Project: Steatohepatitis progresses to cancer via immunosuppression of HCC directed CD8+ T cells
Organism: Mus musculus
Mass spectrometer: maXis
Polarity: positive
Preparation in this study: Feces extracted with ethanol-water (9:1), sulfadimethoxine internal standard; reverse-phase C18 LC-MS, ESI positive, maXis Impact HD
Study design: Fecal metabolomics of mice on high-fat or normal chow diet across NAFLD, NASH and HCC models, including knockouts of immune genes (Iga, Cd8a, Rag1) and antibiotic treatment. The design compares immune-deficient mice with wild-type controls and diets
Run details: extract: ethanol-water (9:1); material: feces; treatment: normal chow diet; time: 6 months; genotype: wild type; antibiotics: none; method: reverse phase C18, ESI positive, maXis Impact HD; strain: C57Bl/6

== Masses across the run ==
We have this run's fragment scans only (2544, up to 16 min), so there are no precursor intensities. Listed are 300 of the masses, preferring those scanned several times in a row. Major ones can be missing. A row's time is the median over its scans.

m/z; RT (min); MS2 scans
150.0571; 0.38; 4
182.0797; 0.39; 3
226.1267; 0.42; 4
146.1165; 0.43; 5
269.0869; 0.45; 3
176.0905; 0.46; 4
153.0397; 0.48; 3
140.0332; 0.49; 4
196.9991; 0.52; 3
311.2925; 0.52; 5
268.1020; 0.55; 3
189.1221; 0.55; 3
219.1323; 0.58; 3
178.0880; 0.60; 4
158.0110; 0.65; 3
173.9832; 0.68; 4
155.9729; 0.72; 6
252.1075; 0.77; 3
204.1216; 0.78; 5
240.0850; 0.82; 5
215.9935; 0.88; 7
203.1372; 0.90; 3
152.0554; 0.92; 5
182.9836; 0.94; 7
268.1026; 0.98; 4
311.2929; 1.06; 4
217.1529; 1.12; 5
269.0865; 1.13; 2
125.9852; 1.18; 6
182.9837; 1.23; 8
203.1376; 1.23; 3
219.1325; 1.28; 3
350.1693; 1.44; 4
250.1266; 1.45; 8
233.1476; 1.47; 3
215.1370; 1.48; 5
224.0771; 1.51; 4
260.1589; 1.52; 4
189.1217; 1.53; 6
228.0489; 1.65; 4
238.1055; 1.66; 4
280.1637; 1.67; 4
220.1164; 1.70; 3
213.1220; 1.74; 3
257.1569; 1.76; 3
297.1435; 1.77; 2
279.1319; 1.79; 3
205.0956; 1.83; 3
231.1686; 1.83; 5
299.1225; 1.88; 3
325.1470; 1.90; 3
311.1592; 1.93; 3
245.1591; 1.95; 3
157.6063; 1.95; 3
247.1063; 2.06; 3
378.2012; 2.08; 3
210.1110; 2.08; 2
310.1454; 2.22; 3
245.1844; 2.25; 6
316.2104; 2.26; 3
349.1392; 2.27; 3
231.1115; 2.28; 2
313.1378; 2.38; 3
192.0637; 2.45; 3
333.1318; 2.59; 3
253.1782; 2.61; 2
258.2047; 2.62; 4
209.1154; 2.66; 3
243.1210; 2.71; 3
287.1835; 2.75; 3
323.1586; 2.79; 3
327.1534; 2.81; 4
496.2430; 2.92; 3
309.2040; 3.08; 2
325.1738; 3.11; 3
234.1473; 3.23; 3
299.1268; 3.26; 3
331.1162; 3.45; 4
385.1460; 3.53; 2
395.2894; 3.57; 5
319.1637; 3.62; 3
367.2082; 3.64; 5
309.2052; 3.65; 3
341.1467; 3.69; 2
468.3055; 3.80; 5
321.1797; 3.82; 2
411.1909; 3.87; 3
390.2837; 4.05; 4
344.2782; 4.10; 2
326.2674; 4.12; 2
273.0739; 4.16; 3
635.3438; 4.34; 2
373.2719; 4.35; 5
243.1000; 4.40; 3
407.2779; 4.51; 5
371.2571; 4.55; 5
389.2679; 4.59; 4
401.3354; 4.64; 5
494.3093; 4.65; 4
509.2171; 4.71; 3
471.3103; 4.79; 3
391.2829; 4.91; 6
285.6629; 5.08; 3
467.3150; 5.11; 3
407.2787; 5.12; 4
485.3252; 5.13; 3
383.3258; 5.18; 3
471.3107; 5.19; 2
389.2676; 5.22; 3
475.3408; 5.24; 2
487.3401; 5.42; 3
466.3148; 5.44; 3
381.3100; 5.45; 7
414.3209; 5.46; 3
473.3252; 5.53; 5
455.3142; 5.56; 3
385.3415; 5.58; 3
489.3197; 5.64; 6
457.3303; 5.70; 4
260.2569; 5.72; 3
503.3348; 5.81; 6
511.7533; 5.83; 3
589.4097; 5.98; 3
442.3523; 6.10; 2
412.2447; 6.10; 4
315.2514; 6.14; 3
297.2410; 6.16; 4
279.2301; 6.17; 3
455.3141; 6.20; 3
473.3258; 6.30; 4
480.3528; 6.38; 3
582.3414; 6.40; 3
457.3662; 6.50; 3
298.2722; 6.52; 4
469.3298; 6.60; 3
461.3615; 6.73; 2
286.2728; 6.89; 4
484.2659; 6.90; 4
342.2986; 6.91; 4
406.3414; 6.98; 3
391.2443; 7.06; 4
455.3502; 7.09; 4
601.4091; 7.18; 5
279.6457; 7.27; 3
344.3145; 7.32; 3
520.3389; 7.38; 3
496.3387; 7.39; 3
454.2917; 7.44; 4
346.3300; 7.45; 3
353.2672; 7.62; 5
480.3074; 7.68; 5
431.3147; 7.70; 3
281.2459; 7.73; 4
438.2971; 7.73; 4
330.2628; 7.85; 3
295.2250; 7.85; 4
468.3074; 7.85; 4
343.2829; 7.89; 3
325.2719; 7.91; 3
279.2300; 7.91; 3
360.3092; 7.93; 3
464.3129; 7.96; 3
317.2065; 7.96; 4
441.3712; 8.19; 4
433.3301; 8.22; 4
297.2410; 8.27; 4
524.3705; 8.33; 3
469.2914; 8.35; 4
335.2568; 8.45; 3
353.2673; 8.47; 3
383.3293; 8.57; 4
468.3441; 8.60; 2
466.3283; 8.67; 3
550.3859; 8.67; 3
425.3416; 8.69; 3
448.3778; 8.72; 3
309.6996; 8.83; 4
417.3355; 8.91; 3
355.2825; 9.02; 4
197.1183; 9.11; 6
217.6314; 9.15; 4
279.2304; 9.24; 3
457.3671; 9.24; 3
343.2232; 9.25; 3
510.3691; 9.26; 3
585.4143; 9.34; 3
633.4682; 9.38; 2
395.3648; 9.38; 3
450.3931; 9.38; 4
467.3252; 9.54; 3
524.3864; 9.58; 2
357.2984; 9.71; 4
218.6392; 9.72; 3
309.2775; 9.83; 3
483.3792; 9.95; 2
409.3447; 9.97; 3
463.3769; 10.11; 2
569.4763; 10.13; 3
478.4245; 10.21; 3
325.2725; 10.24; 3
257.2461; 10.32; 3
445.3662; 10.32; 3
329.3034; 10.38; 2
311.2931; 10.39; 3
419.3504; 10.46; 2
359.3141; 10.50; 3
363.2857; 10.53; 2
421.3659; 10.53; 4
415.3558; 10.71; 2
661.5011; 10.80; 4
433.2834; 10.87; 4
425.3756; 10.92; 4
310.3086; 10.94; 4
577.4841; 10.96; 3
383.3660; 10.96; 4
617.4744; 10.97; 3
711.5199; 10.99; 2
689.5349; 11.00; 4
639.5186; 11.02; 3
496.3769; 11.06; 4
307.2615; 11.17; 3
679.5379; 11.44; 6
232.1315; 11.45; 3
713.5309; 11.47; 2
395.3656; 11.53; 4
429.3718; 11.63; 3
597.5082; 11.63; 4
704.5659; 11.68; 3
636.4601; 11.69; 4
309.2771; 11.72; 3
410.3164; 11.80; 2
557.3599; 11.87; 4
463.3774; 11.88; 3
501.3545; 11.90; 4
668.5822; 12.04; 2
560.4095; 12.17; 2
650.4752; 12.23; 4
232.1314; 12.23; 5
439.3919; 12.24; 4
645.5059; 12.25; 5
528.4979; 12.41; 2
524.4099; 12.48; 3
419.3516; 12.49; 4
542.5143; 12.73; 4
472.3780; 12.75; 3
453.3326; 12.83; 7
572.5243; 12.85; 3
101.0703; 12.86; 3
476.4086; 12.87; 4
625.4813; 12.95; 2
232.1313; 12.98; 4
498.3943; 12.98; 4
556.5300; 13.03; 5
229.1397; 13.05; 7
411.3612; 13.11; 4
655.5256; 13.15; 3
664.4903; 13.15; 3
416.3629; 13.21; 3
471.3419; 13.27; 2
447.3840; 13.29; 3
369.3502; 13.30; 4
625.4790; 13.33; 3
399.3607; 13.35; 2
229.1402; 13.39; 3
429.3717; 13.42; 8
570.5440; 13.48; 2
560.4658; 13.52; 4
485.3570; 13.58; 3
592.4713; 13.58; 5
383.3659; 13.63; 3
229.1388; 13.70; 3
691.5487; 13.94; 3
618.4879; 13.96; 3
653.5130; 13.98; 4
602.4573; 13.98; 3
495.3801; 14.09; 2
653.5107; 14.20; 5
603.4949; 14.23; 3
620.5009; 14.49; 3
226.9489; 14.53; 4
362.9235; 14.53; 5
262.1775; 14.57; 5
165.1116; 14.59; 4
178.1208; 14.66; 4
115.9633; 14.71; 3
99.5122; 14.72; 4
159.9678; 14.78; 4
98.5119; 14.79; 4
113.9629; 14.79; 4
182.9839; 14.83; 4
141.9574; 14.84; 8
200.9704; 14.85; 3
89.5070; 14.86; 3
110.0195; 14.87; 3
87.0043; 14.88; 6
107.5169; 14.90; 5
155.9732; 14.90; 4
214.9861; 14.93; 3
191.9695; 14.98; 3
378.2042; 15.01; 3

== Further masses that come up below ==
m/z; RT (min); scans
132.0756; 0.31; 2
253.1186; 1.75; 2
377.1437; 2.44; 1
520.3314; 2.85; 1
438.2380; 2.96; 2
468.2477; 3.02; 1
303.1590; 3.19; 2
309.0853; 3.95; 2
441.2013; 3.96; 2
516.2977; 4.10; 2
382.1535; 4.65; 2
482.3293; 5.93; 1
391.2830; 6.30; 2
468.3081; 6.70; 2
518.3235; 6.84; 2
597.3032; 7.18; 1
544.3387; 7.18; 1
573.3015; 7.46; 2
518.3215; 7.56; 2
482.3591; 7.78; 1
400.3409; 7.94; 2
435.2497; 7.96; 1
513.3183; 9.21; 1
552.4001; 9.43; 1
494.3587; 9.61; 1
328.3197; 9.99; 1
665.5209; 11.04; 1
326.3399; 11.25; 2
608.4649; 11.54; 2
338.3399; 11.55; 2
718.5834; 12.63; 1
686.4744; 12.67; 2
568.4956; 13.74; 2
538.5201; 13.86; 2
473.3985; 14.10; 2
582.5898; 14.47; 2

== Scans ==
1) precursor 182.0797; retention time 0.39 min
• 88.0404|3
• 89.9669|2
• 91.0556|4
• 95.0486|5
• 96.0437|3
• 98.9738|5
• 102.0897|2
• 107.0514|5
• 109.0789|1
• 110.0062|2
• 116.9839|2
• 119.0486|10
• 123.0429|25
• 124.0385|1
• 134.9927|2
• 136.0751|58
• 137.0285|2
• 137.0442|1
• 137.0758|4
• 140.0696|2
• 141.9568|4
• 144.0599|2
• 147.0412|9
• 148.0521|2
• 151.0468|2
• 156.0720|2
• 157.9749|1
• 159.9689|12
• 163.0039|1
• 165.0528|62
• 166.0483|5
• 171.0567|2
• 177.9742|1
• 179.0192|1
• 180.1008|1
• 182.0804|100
[M+H]+ of C9H11NO3. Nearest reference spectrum Tyrosine, NC(Cc1ccc(O)cc1)C(=O)O; the fit is partial, so an isomer is as likely.
Peak formulas, by exact mass: 95.0486 C6H7O+; 119.0486 C8H7O+; 123.0429 C7H7O2+; 136.0751 C8H10NO+; 165.0528 C9H9O3+; 182.0804 C9H12NO3+ (precursor)

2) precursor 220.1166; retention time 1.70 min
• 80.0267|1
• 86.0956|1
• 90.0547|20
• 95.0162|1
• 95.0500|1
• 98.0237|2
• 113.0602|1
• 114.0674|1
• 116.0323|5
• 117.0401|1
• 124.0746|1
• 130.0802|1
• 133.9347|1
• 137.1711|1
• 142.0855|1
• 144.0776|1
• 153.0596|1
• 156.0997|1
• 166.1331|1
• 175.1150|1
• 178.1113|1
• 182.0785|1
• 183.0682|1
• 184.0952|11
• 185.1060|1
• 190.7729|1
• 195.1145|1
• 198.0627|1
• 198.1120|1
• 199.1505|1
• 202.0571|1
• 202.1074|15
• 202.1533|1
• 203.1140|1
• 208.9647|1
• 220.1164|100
[M+H]+ of C9H17NO5. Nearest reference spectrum pantothenic acid, C(=O)(O)CCNC(=O)C(O)C(C)(C)CO; the fit is partial, so an isomer is as likely. Compound class: Organooxygen compounds.
Peak formulas, by exact mass: 90.0547 C3H8NO2+; 98.0237 C4H4NO2+; 116.0323 C4H6NO3+; 124.0746 C7H10NO+; 184.0952 C9H14NO3+; 202.1074 C9H16NO4+; 220.1164 C9H18NO5+ (precursor)

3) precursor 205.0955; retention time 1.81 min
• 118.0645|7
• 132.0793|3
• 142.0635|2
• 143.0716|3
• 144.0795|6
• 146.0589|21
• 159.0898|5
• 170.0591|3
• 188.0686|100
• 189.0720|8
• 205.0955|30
Putatively Tryptophan (C11H12N2O2, [M+H]+): NC(Cc1c[nH]c2ccccc12)C(=O)O Alternative with the same formula: O=C(O)CNCc1c[nH]c2ccccc12. Compound class: Indoles and derivatives.
Peak formulas, by exact mass: 118.0645 C8H8N+; 132.0793 C9H10N+; 144.0795 C10H10N+; 146.0589 C9H8NO+; 159.0898 C10H11N2+; 170.0591 C11H8NO+; 188.0686 C11H10NO2+; 205.0955 C11H13N2O2+ (precursor)

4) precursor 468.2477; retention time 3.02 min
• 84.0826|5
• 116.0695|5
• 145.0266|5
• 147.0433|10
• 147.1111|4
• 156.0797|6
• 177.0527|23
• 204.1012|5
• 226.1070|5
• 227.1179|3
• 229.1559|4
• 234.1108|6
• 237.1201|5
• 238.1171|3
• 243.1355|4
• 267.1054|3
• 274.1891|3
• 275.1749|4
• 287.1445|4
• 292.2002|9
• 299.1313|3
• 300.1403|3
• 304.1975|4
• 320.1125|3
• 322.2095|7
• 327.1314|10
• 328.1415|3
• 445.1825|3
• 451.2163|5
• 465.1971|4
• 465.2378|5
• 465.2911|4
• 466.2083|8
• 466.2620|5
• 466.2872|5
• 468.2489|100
Tentatively COc1cc(C=CC(=O)NCCCNCCCCNC(=O)C=Cc2ccc(O)cc2)ccc1O or a related isomer (C26H33N3O5, [M+H]+). Estimated probability 0.51.
Peak formulas, by exact mass: 116.0695 C5H10NO2+; 145.0266 C9H5O2+; 147.0433 C9H7O2+; 147.1111 C6H15N2O2+; 156.0797 C11H10N+; 177.0527 C10H9O3+; 204.1012 C12H14NO2+; 226.1070 C11H16NO4+; 227.1179 C14H15N2O+; 234.1108 C13H16NO3+; 237.1201 C12H17N2O3+; 238.1171 C11H16N3O3+; 243.1355 C16H19O2+; 274.1891 C16H24N3O+; 275.1749 C16H23N2O2+; 287.1445 C12H21N3O5+•; 292.2002 C16H26N3O2+; 320.1125 C19H16N2O3+•; 322.2095 C17H28N3O3+; 327.1314 C18H19N2O4+; 451.2163 C26H31N2O5+; 468.2489 C26H34N3O5+ (precursor)
Possible structures for C26H33N3O5 [M+H]+ (probability): COc1cc(C=CC(=O)NCCCNCCCCNC(=O)C=Cc2ccc(O)cc2)ccc1O: 8%; COc1cc(C=CC(=O)NCCCCNCCCNC(=O)C=Cc2ccc(O)cc2)ccc1O: 6%; COc1cc(C=CC(=O)N(CCCN)CCCCNC(=O)C=Cc2ccc(O)cc2)ccc1O: 6%; COc1cc(C=CC(=O)NCCCCN(CCCN)C(=O)C=Cc2ccc(O)cc2)ccc1O: 5%; other: 75%

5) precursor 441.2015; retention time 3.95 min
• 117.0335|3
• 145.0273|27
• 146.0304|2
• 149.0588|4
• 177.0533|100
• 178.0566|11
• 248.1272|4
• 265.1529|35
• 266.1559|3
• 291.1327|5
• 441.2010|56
C24H28N2O6, seen as [M+H]+. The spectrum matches Diferuloyl putrescine, COc1cc(C=CC(=O)NCCCCNC(=O)C=Cc2ccc(O)c(OC)c2)ccc1O (MSI level 2).
Peak formulas, by exact mass: 117.0335 C8H5O+; 145.0273 C9H5O2+; 149.0588 C9H9O2+ (*C=Cc1ccc(O)c(OC)c1); 177.0533 C10H9O3+ feruloyl acylium; 248.1272 C14H18NO3+ (*CCCCNC(=O)C=Cc1ccc(O)c(OC)c1); 265.1529 C14H21N2O3+ (*NCCCCNC(=O)C=Cc1ccc(O)c(OC)c1); 441.2010 C24H29N2O6+ (precursor)

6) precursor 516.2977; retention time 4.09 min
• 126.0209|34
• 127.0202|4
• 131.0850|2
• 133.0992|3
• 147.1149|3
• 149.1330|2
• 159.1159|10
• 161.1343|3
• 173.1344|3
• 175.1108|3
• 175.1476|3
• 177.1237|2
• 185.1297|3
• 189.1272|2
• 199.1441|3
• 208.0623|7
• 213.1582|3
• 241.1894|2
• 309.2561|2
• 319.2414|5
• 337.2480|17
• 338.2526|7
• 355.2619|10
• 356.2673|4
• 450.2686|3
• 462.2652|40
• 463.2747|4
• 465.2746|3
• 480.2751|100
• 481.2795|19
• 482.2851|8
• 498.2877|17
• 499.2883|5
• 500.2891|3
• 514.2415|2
C26H45NO7S, [M+H]+: taurohyocholic acid or an isomer (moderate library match). CC(CCC(=O)NCCS(=O)(=O)O)C1CCC2C3C(O)C(O)C4CC(O)CCC4(C)C3CCC12C. Class: Steroids and steroid derivatives.
Peak formulas, by exact mass: 126.0209 C2H8NO3S+; 337.2480 C24H33O+; 462.2652 C26H40NO4S+; 480.2751 C26H42NO5S+; 498.2877 C26H44NO6S+

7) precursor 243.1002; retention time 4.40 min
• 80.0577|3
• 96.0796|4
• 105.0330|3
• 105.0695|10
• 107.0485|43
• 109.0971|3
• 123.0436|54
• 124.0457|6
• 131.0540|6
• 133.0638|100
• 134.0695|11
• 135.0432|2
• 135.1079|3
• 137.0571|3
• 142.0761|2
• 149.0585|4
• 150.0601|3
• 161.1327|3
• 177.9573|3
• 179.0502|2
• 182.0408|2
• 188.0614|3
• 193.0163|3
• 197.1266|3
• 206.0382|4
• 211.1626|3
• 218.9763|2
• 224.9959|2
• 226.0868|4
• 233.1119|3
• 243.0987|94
[M+H]+ of C15H14O3. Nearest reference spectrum Equol, Oc1ccc(C2COc3cc(O)ccc3C2)cc1; the fit is partial, so an isomer is as likely.
Peak formulas, by exact mass: 105.0695 C8H9+; 107.0485 C7H7O+; 123.0436 C7H7O2+; 133.0638 C9H9O+; 135.0432 C8H7O2+; 149.0585 C9H9O2+; 243.0987 C15H15O3+ (precursor)

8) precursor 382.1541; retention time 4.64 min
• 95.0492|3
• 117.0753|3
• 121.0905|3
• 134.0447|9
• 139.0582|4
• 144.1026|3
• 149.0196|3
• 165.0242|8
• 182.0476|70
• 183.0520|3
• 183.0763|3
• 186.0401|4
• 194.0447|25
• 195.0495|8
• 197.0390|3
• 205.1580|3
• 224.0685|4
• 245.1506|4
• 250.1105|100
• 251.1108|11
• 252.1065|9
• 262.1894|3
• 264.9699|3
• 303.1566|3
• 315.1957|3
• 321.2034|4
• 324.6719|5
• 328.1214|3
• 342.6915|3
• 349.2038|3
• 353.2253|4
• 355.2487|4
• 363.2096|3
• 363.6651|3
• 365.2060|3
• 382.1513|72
Likely CSc1nc(NCC=C(C)C)c2ncn(C3OC(CO)C(O)C3O)c2n1 (C16H23N5O4S, [M+H]+). Estimated probability 0.74. Class: Purine nucleosides.
Peak formulas, by exact mass: 250.1105 C11H16N5S+ (*n1cnc2c(NCC=C(C)C)nc(SC)nc21); 251.1108 C11H15N4O3+; 252.1065 C10H14N5O3+; 382.1513 C16H24N5O4S+ (precursor)
Possible structures for C16H23N5O4S [M+H]+ (probability): CSc1nc(NCC=C(C)C)c2ncn(C3OC(CO)C(O)C3O)c2n1: 74%; other: 26%

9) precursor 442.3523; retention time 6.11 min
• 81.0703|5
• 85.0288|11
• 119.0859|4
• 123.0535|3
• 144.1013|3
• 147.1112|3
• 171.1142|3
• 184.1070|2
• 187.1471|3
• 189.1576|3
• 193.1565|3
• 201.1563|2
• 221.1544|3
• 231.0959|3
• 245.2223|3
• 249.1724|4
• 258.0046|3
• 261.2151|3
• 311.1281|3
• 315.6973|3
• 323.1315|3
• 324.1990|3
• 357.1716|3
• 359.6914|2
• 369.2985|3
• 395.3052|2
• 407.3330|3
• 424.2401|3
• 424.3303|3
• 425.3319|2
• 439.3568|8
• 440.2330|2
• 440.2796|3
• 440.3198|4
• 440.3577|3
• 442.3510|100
CAR 18:1;O, C25H47NO5, [M+H]+; acylcarnitine by its class-specific fragments.
Peak formulas, by exact mass: 81.0703 C6H9+; 85.0288 C4H5O2+; 119.0859 C9H11+; 144.1013 C7H14NO2+; 187.1471 C14H19+; 193.1565 C13H21O+; 369.2985 C22H41O4+; 442.3510 C25H48NO5+ (precursor)

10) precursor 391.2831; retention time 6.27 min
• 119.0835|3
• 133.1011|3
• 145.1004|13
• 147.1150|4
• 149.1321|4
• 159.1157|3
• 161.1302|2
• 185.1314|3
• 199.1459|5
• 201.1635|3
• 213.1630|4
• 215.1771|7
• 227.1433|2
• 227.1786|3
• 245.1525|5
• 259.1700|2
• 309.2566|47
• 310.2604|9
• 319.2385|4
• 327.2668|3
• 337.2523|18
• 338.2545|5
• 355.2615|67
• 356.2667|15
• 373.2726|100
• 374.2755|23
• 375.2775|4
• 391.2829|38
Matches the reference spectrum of 12-Ketolithocholic acid. Formula C24H38O4, ion [M+H]+, structure CC(CCC(=O)O)C1CCC2C3CCC4CC(O)CCC4(C)C3CC(=O)C12C.
Peak formulas, by exact mass: 145.1004 C11H13+; 149.1321 C11H17+; 161.1302 C12H17+; 199.1459 C15H19+; 201.1635 C15H21+; 213.1630 C16H21+; 215.1771 C16H23+; 227.1786 C17H23+; 245.1525 C16H21O2+; 309.2566 C23H33+; 319.2385 C24H31+; 327.2668 C23H35O+; 337.2523 C24H33O+; 355.2615 C24H35O2+; 373.2726 C24H37O3+; 391.2829 C24H39O4+ (precursor)

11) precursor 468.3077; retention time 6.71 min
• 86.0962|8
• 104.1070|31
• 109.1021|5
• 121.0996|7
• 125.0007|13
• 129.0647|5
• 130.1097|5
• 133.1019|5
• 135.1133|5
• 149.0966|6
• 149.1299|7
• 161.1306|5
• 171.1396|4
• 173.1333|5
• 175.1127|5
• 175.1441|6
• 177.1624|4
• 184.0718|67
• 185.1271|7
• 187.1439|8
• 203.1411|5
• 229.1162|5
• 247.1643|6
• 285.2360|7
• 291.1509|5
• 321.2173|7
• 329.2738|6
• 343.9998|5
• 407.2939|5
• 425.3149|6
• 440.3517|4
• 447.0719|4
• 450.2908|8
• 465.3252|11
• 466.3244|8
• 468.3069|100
Lipid: LPC 14:0 (C22H46NO7P, [M+H]+). The spectrum gives chain length, not branching or attachment site.
Peak formulas, by exact mass: 86.0962 C5H12N+; 104.1070 C5H14NO+; 121.0996 C9H13+; 161.1306 C12H17+; 177.1624 C13H21+; 184.0718 C5H15NO4P+; 203.1411 C14H19O+; 321.2173 C16H34O4P+; 468.3069 C22H47NO7P+ (precursor)

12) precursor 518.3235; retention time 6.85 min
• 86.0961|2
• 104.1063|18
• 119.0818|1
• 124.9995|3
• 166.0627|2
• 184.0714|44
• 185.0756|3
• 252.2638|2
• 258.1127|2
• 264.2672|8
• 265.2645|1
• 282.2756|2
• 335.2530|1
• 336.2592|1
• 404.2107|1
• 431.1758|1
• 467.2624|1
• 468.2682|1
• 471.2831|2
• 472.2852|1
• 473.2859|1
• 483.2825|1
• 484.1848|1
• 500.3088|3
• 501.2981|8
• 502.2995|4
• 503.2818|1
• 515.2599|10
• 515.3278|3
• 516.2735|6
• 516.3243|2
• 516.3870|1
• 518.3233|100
[M+H]+ of LPC 18:3, C26H48NO7P (rule-based lipid annotation). Double-bond position and branching are not determined.
Peak formulas, by exact mass: 104.1063 C5H14NO+; 124.9995 C2H6O4P+; 184.0714 C5H15NO4P+; 258.1127 C15H16NO3+; 264.2672 C18H34N+; 500.3088 C26H47NO6P+; 518.3233 C26H49NO7P+ (precursor)

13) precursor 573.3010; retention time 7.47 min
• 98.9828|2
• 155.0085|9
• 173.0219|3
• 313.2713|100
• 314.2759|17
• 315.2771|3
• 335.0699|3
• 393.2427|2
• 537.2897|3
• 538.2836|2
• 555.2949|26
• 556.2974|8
Probably LPI 16:0, C25H49O12P, as [M+H]+. Estimated probability 0.87.
Peak formulas, by exact mass: 155.0085 C3H8O5P+; 313.2713 C19H37O3+

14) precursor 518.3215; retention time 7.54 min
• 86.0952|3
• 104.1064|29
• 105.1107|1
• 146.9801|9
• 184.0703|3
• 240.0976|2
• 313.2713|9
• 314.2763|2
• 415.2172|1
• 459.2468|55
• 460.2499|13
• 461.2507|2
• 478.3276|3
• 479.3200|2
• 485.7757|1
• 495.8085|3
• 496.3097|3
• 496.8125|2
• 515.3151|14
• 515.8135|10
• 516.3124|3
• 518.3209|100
Level 3: C24H50NO7P | [M+Na]+ | LPC 16:0 or isomer.
Peak formulas, by exact mass: 86.0952 C5H12N+; 104.1064 C5H14NO+; 146.9801 C2H5NaO4P+; 313.2713 C19H37O3+; 459.2468 C21H41NaO7P+; 518.3209 C24H50NNaO7P+ (precursor)

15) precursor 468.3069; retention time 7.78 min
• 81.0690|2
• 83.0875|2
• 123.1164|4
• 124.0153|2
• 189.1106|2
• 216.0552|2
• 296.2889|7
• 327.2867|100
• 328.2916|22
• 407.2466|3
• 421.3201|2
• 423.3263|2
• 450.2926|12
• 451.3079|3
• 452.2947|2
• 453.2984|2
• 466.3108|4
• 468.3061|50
Lipid: LPE 17:0 (C22H46NO7P, [M+H]+).
Peak formulas, by exact mass: 327.2867 C20H39O3+; 450.2926 C22H45NO6P+; 468.3061 C22H47NO7P+ (precursor)

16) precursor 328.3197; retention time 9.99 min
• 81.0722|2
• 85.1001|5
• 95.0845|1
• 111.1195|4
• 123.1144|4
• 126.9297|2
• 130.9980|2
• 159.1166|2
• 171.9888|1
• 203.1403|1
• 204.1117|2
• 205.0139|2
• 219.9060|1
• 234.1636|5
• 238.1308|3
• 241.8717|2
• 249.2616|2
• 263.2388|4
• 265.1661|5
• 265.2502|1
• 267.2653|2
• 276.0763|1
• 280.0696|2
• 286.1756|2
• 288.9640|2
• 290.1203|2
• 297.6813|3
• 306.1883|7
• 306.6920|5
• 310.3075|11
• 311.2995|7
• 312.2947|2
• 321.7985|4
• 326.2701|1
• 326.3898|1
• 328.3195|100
Likely NAE 18:0, CCCCCCCCCCCCCCCCCC(=O)NCCO or a close isomer (C20H41NO2, [M+H]+).

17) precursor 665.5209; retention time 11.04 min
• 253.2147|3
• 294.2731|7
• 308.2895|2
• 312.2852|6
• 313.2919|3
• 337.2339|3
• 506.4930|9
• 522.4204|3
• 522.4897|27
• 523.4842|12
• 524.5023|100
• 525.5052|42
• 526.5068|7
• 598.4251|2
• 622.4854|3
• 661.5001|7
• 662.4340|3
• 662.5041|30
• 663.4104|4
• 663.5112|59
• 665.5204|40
Tentatively the lipid PE-Cer 33:0;O3 (C35H73N2O7P, [M+H]+). Estimated probability 0.64.
Peak formulas, by exact mass: 312.2852 C19H38NO2+; 524.5023 C33H66NO3+; 665.5204 C35H74N2O7P+ (precursor)

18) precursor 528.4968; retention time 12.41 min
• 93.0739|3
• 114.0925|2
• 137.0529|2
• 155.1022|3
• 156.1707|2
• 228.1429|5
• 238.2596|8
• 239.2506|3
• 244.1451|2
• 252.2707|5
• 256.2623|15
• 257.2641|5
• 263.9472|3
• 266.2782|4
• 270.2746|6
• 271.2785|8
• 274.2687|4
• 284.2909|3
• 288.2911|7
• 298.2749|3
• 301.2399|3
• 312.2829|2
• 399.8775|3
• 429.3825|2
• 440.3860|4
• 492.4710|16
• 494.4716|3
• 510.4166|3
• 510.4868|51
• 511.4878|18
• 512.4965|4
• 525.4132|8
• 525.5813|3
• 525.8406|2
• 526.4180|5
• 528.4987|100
Tentatively the lipid Cer 32:0;O3 (C32H65NO4, [M+H]+). A better scan would help confirm this. Estimated probability 0.69.
Peak formulas, by exact mass: 256.2623 C16H34NO+; 284.2909 C18H38NO+; 492.4710 C32H62NO2+; 510.4868 C32H64NO3+; 528.4987 C32H66NO4+ (precursor)

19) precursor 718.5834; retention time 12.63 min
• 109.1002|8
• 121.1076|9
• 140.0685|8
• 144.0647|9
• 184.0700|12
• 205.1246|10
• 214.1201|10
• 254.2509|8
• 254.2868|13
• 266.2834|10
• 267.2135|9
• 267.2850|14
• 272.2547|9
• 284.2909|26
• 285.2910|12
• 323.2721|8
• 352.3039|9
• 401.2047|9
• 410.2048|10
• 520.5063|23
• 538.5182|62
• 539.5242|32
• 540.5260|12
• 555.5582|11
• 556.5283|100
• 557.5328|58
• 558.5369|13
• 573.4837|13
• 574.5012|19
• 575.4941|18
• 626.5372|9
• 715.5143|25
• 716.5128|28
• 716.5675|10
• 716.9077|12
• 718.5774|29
Tentatively the lipid HexCer 34:0;O3 (C40H79NO9, [M+H]+). Estimated probability 0.53.
Peak formulas, by exact mass: 109.1002 C8H13+; 140.0685 C7H10NO2+; 144.0647 C6H10NO3+; 214.1201 C14H16NO+; 266.2834 C18H36N+; 272.2547 C16H34NO2+; 284.2909 C18H38NO+; 323.2721 C24H35+; 520.5063 C34H66NO2+; 538.5182 C34H68NO3+; 556.5283 C34H70NO4+; 573.4837 C37H65O4+; 574.5012 C33H68NO6+; 718.5774 C40H80NO9+ (precursor)

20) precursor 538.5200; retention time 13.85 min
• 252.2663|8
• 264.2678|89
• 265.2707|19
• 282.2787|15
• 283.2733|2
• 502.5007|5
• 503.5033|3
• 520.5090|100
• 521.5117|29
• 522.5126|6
Cer 18:1;O2/16:0, C34H67NO3, [M+H]+; ceramide by its class-specific fragments.
Peak formulas, by exact mass: 252.2663 C17H34N+; 264.2678 C18H34N+; 282.2787 C18H36NO+; 520.5090 C34H66NO2+

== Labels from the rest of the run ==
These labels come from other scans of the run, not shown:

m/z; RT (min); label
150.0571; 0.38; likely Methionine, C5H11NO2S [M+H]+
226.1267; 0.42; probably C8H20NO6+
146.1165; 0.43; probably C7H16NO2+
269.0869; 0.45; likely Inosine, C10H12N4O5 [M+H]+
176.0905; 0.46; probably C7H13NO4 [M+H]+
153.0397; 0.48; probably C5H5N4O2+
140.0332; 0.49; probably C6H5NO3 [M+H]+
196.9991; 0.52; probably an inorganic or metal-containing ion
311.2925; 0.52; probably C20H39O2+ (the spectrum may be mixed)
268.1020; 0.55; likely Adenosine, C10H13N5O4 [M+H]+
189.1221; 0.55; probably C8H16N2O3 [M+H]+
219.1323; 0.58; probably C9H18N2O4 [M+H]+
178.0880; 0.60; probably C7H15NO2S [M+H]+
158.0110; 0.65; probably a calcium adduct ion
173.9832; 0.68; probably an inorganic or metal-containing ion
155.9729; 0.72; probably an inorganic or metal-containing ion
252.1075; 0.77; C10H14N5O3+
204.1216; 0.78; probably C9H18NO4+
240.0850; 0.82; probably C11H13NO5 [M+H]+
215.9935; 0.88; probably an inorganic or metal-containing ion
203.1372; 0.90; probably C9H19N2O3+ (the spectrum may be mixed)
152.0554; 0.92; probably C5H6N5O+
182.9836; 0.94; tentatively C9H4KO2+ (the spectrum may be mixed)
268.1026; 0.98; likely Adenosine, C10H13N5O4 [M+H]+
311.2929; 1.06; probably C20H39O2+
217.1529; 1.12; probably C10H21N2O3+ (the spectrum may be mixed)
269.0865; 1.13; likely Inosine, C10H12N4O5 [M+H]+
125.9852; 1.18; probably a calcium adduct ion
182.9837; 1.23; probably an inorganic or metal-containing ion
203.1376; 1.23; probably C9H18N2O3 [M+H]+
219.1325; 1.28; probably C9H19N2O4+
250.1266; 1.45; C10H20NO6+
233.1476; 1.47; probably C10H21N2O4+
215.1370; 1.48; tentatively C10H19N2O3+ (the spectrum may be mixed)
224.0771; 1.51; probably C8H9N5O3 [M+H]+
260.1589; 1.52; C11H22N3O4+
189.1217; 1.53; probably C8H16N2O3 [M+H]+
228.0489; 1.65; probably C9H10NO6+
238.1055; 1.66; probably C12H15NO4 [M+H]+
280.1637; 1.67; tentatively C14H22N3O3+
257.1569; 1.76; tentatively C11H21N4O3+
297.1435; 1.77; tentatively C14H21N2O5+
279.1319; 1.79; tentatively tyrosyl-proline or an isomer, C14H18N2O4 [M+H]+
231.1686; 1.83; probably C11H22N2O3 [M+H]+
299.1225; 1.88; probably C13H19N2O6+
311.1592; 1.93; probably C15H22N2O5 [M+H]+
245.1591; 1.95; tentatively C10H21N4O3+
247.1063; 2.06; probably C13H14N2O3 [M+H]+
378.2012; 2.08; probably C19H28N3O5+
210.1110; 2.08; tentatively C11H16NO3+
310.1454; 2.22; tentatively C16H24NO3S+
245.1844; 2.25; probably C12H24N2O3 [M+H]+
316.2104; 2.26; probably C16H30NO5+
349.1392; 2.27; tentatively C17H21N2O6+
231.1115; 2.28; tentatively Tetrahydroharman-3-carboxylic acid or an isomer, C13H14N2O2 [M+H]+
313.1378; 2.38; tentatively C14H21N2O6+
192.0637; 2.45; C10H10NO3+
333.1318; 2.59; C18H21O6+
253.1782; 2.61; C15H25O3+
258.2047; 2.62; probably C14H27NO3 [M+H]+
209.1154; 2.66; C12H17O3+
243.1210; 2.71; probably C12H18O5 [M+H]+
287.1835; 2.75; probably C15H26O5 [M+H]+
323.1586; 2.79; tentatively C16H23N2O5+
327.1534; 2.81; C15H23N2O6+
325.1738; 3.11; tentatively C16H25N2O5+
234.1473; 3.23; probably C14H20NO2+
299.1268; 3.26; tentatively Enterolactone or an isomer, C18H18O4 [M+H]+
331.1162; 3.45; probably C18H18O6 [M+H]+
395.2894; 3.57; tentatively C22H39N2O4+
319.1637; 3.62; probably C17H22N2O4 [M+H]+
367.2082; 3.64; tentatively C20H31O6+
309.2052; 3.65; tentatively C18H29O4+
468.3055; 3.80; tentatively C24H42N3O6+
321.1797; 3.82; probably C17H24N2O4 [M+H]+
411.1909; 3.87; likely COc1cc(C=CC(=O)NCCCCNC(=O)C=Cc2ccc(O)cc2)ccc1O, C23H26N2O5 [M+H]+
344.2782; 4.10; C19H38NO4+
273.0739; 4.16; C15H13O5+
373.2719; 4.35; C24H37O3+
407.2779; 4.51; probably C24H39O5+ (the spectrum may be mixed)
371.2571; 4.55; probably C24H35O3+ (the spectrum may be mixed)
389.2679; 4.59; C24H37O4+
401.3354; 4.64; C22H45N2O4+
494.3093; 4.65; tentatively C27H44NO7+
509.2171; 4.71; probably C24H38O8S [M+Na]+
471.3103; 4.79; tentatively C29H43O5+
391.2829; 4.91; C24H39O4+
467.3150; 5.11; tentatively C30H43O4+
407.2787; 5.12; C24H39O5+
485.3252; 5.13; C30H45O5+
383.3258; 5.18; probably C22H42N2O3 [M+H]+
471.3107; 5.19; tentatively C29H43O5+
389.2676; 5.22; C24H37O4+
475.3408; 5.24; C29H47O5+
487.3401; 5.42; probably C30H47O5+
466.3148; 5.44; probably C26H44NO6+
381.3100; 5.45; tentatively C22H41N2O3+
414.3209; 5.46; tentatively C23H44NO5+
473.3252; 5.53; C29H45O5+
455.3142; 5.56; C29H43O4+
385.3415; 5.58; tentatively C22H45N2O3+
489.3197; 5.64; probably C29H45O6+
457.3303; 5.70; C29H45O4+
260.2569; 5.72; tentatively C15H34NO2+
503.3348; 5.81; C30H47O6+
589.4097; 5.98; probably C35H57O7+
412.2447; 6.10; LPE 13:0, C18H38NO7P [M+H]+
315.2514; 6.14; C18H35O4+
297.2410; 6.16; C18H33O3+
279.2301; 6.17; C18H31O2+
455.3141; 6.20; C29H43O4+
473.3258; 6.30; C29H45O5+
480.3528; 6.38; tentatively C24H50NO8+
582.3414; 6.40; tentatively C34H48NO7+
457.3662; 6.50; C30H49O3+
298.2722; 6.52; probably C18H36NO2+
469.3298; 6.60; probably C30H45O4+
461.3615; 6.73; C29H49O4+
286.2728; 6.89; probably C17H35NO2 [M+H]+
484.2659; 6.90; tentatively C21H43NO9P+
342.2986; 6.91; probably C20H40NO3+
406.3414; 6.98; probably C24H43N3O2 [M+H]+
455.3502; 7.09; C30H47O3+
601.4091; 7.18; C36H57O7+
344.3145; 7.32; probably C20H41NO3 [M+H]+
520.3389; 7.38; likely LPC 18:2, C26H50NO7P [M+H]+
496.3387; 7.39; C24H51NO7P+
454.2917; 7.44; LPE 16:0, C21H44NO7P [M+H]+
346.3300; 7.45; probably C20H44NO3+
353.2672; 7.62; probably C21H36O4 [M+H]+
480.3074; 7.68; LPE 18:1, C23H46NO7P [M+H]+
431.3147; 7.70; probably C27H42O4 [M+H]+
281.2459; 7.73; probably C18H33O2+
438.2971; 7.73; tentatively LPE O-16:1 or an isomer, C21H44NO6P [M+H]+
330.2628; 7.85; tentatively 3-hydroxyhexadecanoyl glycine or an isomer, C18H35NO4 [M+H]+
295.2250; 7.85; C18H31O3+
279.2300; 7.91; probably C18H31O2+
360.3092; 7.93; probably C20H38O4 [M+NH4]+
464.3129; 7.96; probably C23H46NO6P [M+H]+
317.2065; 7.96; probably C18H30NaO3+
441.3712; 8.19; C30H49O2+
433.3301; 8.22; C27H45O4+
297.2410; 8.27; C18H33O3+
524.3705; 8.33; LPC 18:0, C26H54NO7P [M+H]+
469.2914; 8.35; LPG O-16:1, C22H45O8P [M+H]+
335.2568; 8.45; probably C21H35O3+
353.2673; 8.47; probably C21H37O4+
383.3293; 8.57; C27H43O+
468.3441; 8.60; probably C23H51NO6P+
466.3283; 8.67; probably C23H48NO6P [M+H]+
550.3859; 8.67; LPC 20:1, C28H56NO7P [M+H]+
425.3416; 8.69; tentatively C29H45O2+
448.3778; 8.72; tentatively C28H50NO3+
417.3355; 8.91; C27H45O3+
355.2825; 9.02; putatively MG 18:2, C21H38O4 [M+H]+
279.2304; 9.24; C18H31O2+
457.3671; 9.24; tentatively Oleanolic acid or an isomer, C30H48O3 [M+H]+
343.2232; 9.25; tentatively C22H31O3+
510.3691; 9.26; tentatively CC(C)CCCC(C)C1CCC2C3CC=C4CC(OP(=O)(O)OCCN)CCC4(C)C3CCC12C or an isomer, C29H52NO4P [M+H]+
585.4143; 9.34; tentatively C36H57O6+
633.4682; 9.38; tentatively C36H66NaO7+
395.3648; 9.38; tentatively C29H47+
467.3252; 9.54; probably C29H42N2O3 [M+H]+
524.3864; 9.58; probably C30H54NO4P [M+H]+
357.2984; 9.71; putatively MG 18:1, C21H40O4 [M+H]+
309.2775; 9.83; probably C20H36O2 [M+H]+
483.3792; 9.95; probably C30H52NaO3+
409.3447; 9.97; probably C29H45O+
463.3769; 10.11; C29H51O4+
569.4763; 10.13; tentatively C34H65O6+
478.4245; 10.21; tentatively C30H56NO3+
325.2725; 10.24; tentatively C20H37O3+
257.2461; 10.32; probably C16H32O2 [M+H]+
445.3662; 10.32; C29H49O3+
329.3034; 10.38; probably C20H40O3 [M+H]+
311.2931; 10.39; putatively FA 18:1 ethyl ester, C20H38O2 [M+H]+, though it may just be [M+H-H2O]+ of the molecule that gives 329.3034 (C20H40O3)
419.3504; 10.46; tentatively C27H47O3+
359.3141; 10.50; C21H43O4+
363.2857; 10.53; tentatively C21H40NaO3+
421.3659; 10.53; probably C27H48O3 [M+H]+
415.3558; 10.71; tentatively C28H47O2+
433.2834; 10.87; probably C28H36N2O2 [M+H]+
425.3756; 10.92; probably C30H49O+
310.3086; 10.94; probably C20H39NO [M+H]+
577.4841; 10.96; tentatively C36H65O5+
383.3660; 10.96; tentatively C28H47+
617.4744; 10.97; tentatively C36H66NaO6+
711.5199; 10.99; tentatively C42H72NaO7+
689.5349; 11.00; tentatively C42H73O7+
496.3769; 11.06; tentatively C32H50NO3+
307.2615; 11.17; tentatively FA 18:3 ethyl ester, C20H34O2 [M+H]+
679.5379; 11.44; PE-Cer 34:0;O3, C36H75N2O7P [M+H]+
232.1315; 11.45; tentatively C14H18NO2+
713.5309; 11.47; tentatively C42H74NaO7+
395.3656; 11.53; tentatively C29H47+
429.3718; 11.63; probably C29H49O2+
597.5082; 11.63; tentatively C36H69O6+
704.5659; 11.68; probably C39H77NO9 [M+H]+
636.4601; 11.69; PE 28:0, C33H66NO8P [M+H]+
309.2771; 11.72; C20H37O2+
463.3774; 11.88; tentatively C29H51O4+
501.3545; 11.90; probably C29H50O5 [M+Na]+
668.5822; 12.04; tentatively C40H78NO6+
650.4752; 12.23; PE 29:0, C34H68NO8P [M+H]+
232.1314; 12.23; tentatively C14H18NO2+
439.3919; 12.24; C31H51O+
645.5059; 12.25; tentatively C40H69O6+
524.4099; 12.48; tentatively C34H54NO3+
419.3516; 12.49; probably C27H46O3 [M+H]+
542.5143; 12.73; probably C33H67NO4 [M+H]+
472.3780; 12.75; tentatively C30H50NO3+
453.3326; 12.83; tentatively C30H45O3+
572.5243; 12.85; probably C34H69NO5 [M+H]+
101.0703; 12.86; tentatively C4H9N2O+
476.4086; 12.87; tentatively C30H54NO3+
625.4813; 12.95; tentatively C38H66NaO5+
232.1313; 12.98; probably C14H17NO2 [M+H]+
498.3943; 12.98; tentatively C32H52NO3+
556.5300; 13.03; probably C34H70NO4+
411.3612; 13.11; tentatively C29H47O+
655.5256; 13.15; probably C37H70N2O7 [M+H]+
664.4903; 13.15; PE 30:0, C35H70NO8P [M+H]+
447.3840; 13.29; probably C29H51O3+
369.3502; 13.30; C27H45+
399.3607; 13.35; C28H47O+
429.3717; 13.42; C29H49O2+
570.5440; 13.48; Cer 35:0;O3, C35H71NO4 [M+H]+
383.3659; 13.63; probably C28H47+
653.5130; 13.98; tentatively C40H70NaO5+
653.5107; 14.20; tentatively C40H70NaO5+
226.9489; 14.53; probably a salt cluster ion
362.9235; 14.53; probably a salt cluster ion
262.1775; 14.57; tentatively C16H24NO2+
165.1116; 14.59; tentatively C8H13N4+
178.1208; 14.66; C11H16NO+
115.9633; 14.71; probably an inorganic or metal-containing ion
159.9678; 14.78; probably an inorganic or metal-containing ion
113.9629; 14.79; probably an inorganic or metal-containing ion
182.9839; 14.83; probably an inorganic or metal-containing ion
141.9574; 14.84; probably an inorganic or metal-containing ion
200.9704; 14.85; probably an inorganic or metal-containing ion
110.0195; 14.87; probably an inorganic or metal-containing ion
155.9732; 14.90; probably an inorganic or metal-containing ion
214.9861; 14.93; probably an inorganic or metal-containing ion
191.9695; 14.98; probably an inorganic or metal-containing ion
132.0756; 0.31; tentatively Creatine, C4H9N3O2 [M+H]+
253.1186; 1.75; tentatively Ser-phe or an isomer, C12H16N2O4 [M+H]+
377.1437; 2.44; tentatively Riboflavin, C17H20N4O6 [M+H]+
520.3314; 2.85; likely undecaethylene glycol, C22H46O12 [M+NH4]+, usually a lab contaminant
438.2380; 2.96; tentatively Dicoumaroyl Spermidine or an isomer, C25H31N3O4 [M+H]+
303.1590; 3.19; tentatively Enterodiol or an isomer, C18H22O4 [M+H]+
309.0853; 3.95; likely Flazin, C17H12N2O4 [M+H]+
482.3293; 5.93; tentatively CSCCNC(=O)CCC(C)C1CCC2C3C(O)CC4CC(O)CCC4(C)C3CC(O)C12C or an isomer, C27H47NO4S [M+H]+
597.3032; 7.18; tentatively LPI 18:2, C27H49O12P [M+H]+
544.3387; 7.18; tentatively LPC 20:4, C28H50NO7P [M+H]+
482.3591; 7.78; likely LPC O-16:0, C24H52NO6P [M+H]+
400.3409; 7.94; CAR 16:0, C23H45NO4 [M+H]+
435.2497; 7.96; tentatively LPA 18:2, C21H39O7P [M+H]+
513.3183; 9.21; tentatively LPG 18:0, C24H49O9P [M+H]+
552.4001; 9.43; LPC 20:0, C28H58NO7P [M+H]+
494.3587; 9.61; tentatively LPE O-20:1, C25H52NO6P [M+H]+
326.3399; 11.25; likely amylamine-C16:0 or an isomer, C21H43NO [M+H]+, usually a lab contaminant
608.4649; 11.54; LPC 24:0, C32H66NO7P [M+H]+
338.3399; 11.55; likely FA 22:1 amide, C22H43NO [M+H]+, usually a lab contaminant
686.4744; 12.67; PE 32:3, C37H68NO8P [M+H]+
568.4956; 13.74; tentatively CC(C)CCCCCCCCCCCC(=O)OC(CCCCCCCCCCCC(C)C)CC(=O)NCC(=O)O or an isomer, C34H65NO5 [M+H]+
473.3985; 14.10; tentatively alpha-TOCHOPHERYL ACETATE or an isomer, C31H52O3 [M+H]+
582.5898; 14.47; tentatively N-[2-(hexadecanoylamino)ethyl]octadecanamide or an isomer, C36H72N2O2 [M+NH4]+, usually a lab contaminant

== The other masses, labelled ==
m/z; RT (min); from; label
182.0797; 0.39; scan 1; tentatively Tyrosine or an isomer, C9H11NO3 [M+H]+
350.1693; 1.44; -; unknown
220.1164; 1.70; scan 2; tentatively pantothenic acid or an isomer, C9H17NO5 [M+H]+
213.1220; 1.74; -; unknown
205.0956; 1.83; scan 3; putatively Tryptophan or an isomer, C11H12N2O2 [M+H]+
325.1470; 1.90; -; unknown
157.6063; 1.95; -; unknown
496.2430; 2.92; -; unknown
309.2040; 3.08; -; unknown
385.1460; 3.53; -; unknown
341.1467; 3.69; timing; probably [M+Na]+ of the molecule that gives 319.1637 (C17H22N2O4)
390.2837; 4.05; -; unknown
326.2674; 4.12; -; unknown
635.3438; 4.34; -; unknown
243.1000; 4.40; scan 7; tentatively Equol or an isomer, C15H14O3 [M+H]+
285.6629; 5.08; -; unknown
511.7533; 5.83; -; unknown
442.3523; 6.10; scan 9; CAR 18:1;O, C25H47NO5 [M+H]+
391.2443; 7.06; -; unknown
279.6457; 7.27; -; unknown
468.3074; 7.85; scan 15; LPE 17:0, C22H46NO7P [M+H]+
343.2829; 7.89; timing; probably [M+H]+ of the molecule that gives 360.3092 (C20H38O4)
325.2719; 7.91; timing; probably [M+H-H2O]+ of the molecule that gives 360.3092 (C20H38O4)
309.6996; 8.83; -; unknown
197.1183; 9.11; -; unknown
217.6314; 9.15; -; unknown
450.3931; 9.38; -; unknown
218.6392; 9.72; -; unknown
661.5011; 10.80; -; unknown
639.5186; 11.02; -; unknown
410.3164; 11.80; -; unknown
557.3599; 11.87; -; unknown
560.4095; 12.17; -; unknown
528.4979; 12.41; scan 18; tentatively Cer 32:0;O3, C32H65NO4 [M+H]+
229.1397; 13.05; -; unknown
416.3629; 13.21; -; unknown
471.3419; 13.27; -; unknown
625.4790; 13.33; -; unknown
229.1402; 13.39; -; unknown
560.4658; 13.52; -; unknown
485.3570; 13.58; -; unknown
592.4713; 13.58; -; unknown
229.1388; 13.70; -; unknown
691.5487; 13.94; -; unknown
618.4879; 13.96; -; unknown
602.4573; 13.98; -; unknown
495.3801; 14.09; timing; probably [M+Na]+ of the molecule that gives 473.3985 (tentatively alpha-TOCHOPHERYL ACETATE or an isomer)
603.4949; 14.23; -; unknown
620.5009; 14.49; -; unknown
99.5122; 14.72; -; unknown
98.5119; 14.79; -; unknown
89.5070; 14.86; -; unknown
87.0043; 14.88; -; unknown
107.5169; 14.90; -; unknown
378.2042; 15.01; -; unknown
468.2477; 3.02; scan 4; tentatively COc1cc(C=CC(=O)NCCCNCCCCNC(=O)C=Cc2ccc(O)cc2)ccc1O or an isomer, C26H33N3O5 [M+H]+
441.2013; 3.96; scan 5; putatively Diferuloyl putrescine, C24H28N2O6 [M+H]+
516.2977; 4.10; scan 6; tentatively taurohyocholic acid or an isomer, C26H45NO7S [M+H]+
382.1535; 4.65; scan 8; likely CSc1nc(NCC=C(C)C)c2ncn(C3OC(CO)C(O)C3O)c2n1, C16H23N5O4S [M+H]+
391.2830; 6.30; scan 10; putatively 12-Ketolithocholic acid, C24H38O4 [M+H]+
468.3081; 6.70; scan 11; LPC 14:0, C22H46NO7P [M+H]+
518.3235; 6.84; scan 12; LPC 18:3, C26H48NO7P [M+H]+
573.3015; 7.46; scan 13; likely LPI 16:0, C25H49O12P [M+H]+
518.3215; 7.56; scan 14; tentatively LPC 16:0 or an isomer, C24H50NO7P [M+Na]+
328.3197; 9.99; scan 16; likely NAE 18:0 or an isomer, C20H41NO2 [M+H]+
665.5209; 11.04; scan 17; tentatively PE-Cer 33:0;O3, C35H73N2O7P [M+H]+
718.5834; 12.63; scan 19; tentatively HexCer 34:0;O3, C40H79NO9 [M+H]+
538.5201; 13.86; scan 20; Cer 18:1;O2/16:0, C34H67NO3 [M+H]+

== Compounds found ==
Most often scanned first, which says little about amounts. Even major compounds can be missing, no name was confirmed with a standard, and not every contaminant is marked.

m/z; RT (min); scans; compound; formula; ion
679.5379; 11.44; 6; PE-Cer 34:0;O3; C36H75N2O7P; [M+H]+
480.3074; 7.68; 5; LPE 18:1; C23H46NO7P; [M+H]+
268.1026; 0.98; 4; likely Adenosine; C10H13N5O4; [M+H]+
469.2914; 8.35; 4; LPG O-16:1; C22H45O8P; [M+H]+
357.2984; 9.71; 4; putatively MG 18:1; C21H40O4; [M+H]+
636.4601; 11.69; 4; PE 28:0; C33H66NO8P; [M+H]+
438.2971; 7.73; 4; tentatively LPE O-16:1 or an isomer; C21H44NO6P; [M+H]+
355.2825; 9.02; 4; putatively MG 18:2; C21H38O4; [M+H]+
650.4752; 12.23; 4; PE 29:0; C34H68NO8P; [M+H]+
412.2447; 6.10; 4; LPE 13:0; C18H38NO7P; [M+H]+
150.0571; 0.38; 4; likely Methionine; C5H11NO2S; [M+H]+
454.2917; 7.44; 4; LPE 16:0; C21H44NO7P; [M+H]+
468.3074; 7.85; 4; LPE 17:0; C22H46NO7P; [M+H]+
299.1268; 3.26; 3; tentatively Enterolactone or an isomer; C18H18O4; [M+H]+
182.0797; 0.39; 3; tentatively Tyrosine or an isomer; C9H11NO3; [M+H]+
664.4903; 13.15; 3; PE 30:0; C35H70NO8P; [M+H]+
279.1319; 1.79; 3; tentatively tyrosyl-proline or an isomer; C14H18N2O4; [M+H]+
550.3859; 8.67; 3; LPC 20:1; C28H56NO7P; [M+H]+
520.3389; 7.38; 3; likely LPC 18:2; C26H50NO7P; [M+H]+
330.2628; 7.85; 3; tentatively 3-hydroxyhexadecanoyl glycine or an isomer; C18H35NO4; [M+H]+
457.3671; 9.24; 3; tentatively Oleanolic acid or an isomer; C30H48O3; [M+H]+
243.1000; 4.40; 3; tentatively Equol or an isomer; C15H14O3; [M+H]+
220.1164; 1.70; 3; tentatively pantothenic acid or an isomer; C9H17NO5; [M+H]+
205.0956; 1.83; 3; putatively Tryptophan or an isomer; C11H12N2O2; [M+H]+
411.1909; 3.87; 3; likely COc1cc(C=CC(=O)NCCCCNC(=O)C=Cc2ccc(O)cc2)ccc1O; C23H26N2O5; [M+H]+
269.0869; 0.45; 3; likely Inosine; C10H12N4O5; [M+H]+
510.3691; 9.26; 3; tentatively CC(C)CCCC(C)C1CCC2C3CC=C4CC(OP(=O)(O)OCCN)CCC4(C)C3CCC12C or an isomer; C29H52NO4P; [M+H]+
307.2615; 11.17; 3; tentatively FA 18:3 ethyl ester; C20H34O2; [M+H]+
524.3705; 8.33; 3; LPC 18:0; C26H54NO7P; [M+H]+
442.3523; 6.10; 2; CAR 18:1;O; C25H47NO5; [M+H]+
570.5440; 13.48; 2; Cer 35:0;O3; C35H71NO4; [M+H]+
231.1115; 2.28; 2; tentatively Tetrahydroharman-3-carboxylic acid or an isomer; C13H14N2O2; [M+H]+
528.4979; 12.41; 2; tentatively Cer 32:0;O3; C32H65NO4; [M+H]+
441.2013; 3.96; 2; putatively Diferuloyl putrescine; C24H28N2O6; [M+H]+
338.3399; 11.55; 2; likely FA 22:1 amide, usually a lab contaminant; C22H43NO; [M+H]+
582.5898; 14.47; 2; tentatively N-[2-(hexadecanoylamino)ethyl]octadecanamide or an isomer, usually a lab contaminant; C36H72N2O2; [M+NH4]+
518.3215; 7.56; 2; tentatively LPC 16:0 or an isomer; C24H50NO7P; [M+Na]+
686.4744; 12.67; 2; PE 32:3; C37H68NO8P; [M+H]+
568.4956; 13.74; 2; tentatively CC(C)CCCCCCCCCCCC(=O)OC(CCCCCCCCCCCC(C)C)CC(=O)NCC(=O)O or an isomer; C34H65NO5; [M+H]+
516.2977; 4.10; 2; tentatively taurohyocholic acid or an isomer; C26H45NO7S; [M+H]+
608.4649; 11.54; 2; LPC 24:0; C32H66NO7P; [M+H]+
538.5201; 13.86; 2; Cer 18:1;O2/16:0; C34H67NO3; [M+H]+
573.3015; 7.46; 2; likely LPI 16:0; C25H49O12P; [M+H]+
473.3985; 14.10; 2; tentatively alpha-TOCHOPHERYL ACETATE or an isomer; C31H52O3; [M+H]+
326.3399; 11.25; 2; likely amylamine-C16:0 or an isomer, usually a lab contaminant; C21H43NO; [M+H]+
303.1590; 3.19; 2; tentatively Enterodiol or an isomer; C18H22O4; [M+H]+
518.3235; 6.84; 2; LPC 18:3; C26H48NO7P; [M+H]+
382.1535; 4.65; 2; likely CSc1nc(NCC=C(C)C)c2ncn(C3OC(CO)C(O)C3O)c2n1; C16H23N5O4S; [M+H]+
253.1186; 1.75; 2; tentatively Ser-phe or an isomer; C12H16N2O4; [M+H]+
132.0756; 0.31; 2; tentatively Creatine; C4H9N3O2; [M+H]+
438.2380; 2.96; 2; tentatively Dicoumaroyl Spermidine or an isomer; C25H31N3O4; [M+H]+
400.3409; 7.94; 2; CAR 16:0; C23H45NO4; [M+H]+
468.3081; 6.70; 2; LPC 14:0; C22H46NO7P; [M+H]+
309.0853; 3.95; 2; likely Flazin; C17H12N2O4; [M+H]+
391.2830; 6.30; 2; putatively 12-Ketolithocholic acid; C24H38O4; [M+H]+
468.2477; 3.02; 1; tentatively COc1cc(C=CC(=O)NCCCNCCCCNC(=O)C=Cc2ccc(O)cc2)ccc1O or an isomer; C26H33N3O5; [M+H]+
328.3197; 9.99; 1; likely NAE 18:0 or an isomer; C20H41NO2; [M+H]+
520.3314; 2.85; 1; likely undecaethylene glycol, usually a lab contaminant; C22H46O12; [M+NH4]+
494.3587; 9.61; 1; tentatively LPE O-20:1; C25H52NO6P; [M+H]+
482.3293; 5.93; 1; tentatively CSCCNC(=O)CCC(C)C1CCC2C3C(O)CC4CC(O)CCC4(C)C3CC(O)C12C or an isomer; C27H47NO4S; [M+H]+
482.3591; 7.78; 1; likely LPC O-16:0; C24H52NO6P; [M+H]+
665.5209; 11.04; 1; tentatively PE-Cer 33:0;O3; C35H73N2O7P; [M+H]+
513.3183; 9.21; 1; tentatively LPG 18:0; C24H49O9P; [M+H]+
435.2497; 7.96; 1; tentatively LPA 18:2; C21H39O7P; [M+H]+
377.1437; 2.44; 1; tentatively Riboflavin; C17H20N4O6; [M+H]+
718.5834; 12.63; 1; tentatively HexCer 34:0;O3; C40H79NO9; [M+H]+
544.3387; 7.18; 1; tentatively LPC 20:4; C28H50NO7P; [M+H]+
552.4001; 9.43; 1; LPC 20:0; C28H58NO7P; [M+H]+
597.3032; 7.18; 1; tentatively LPI 18:2; C27H49O12P; [M+H]+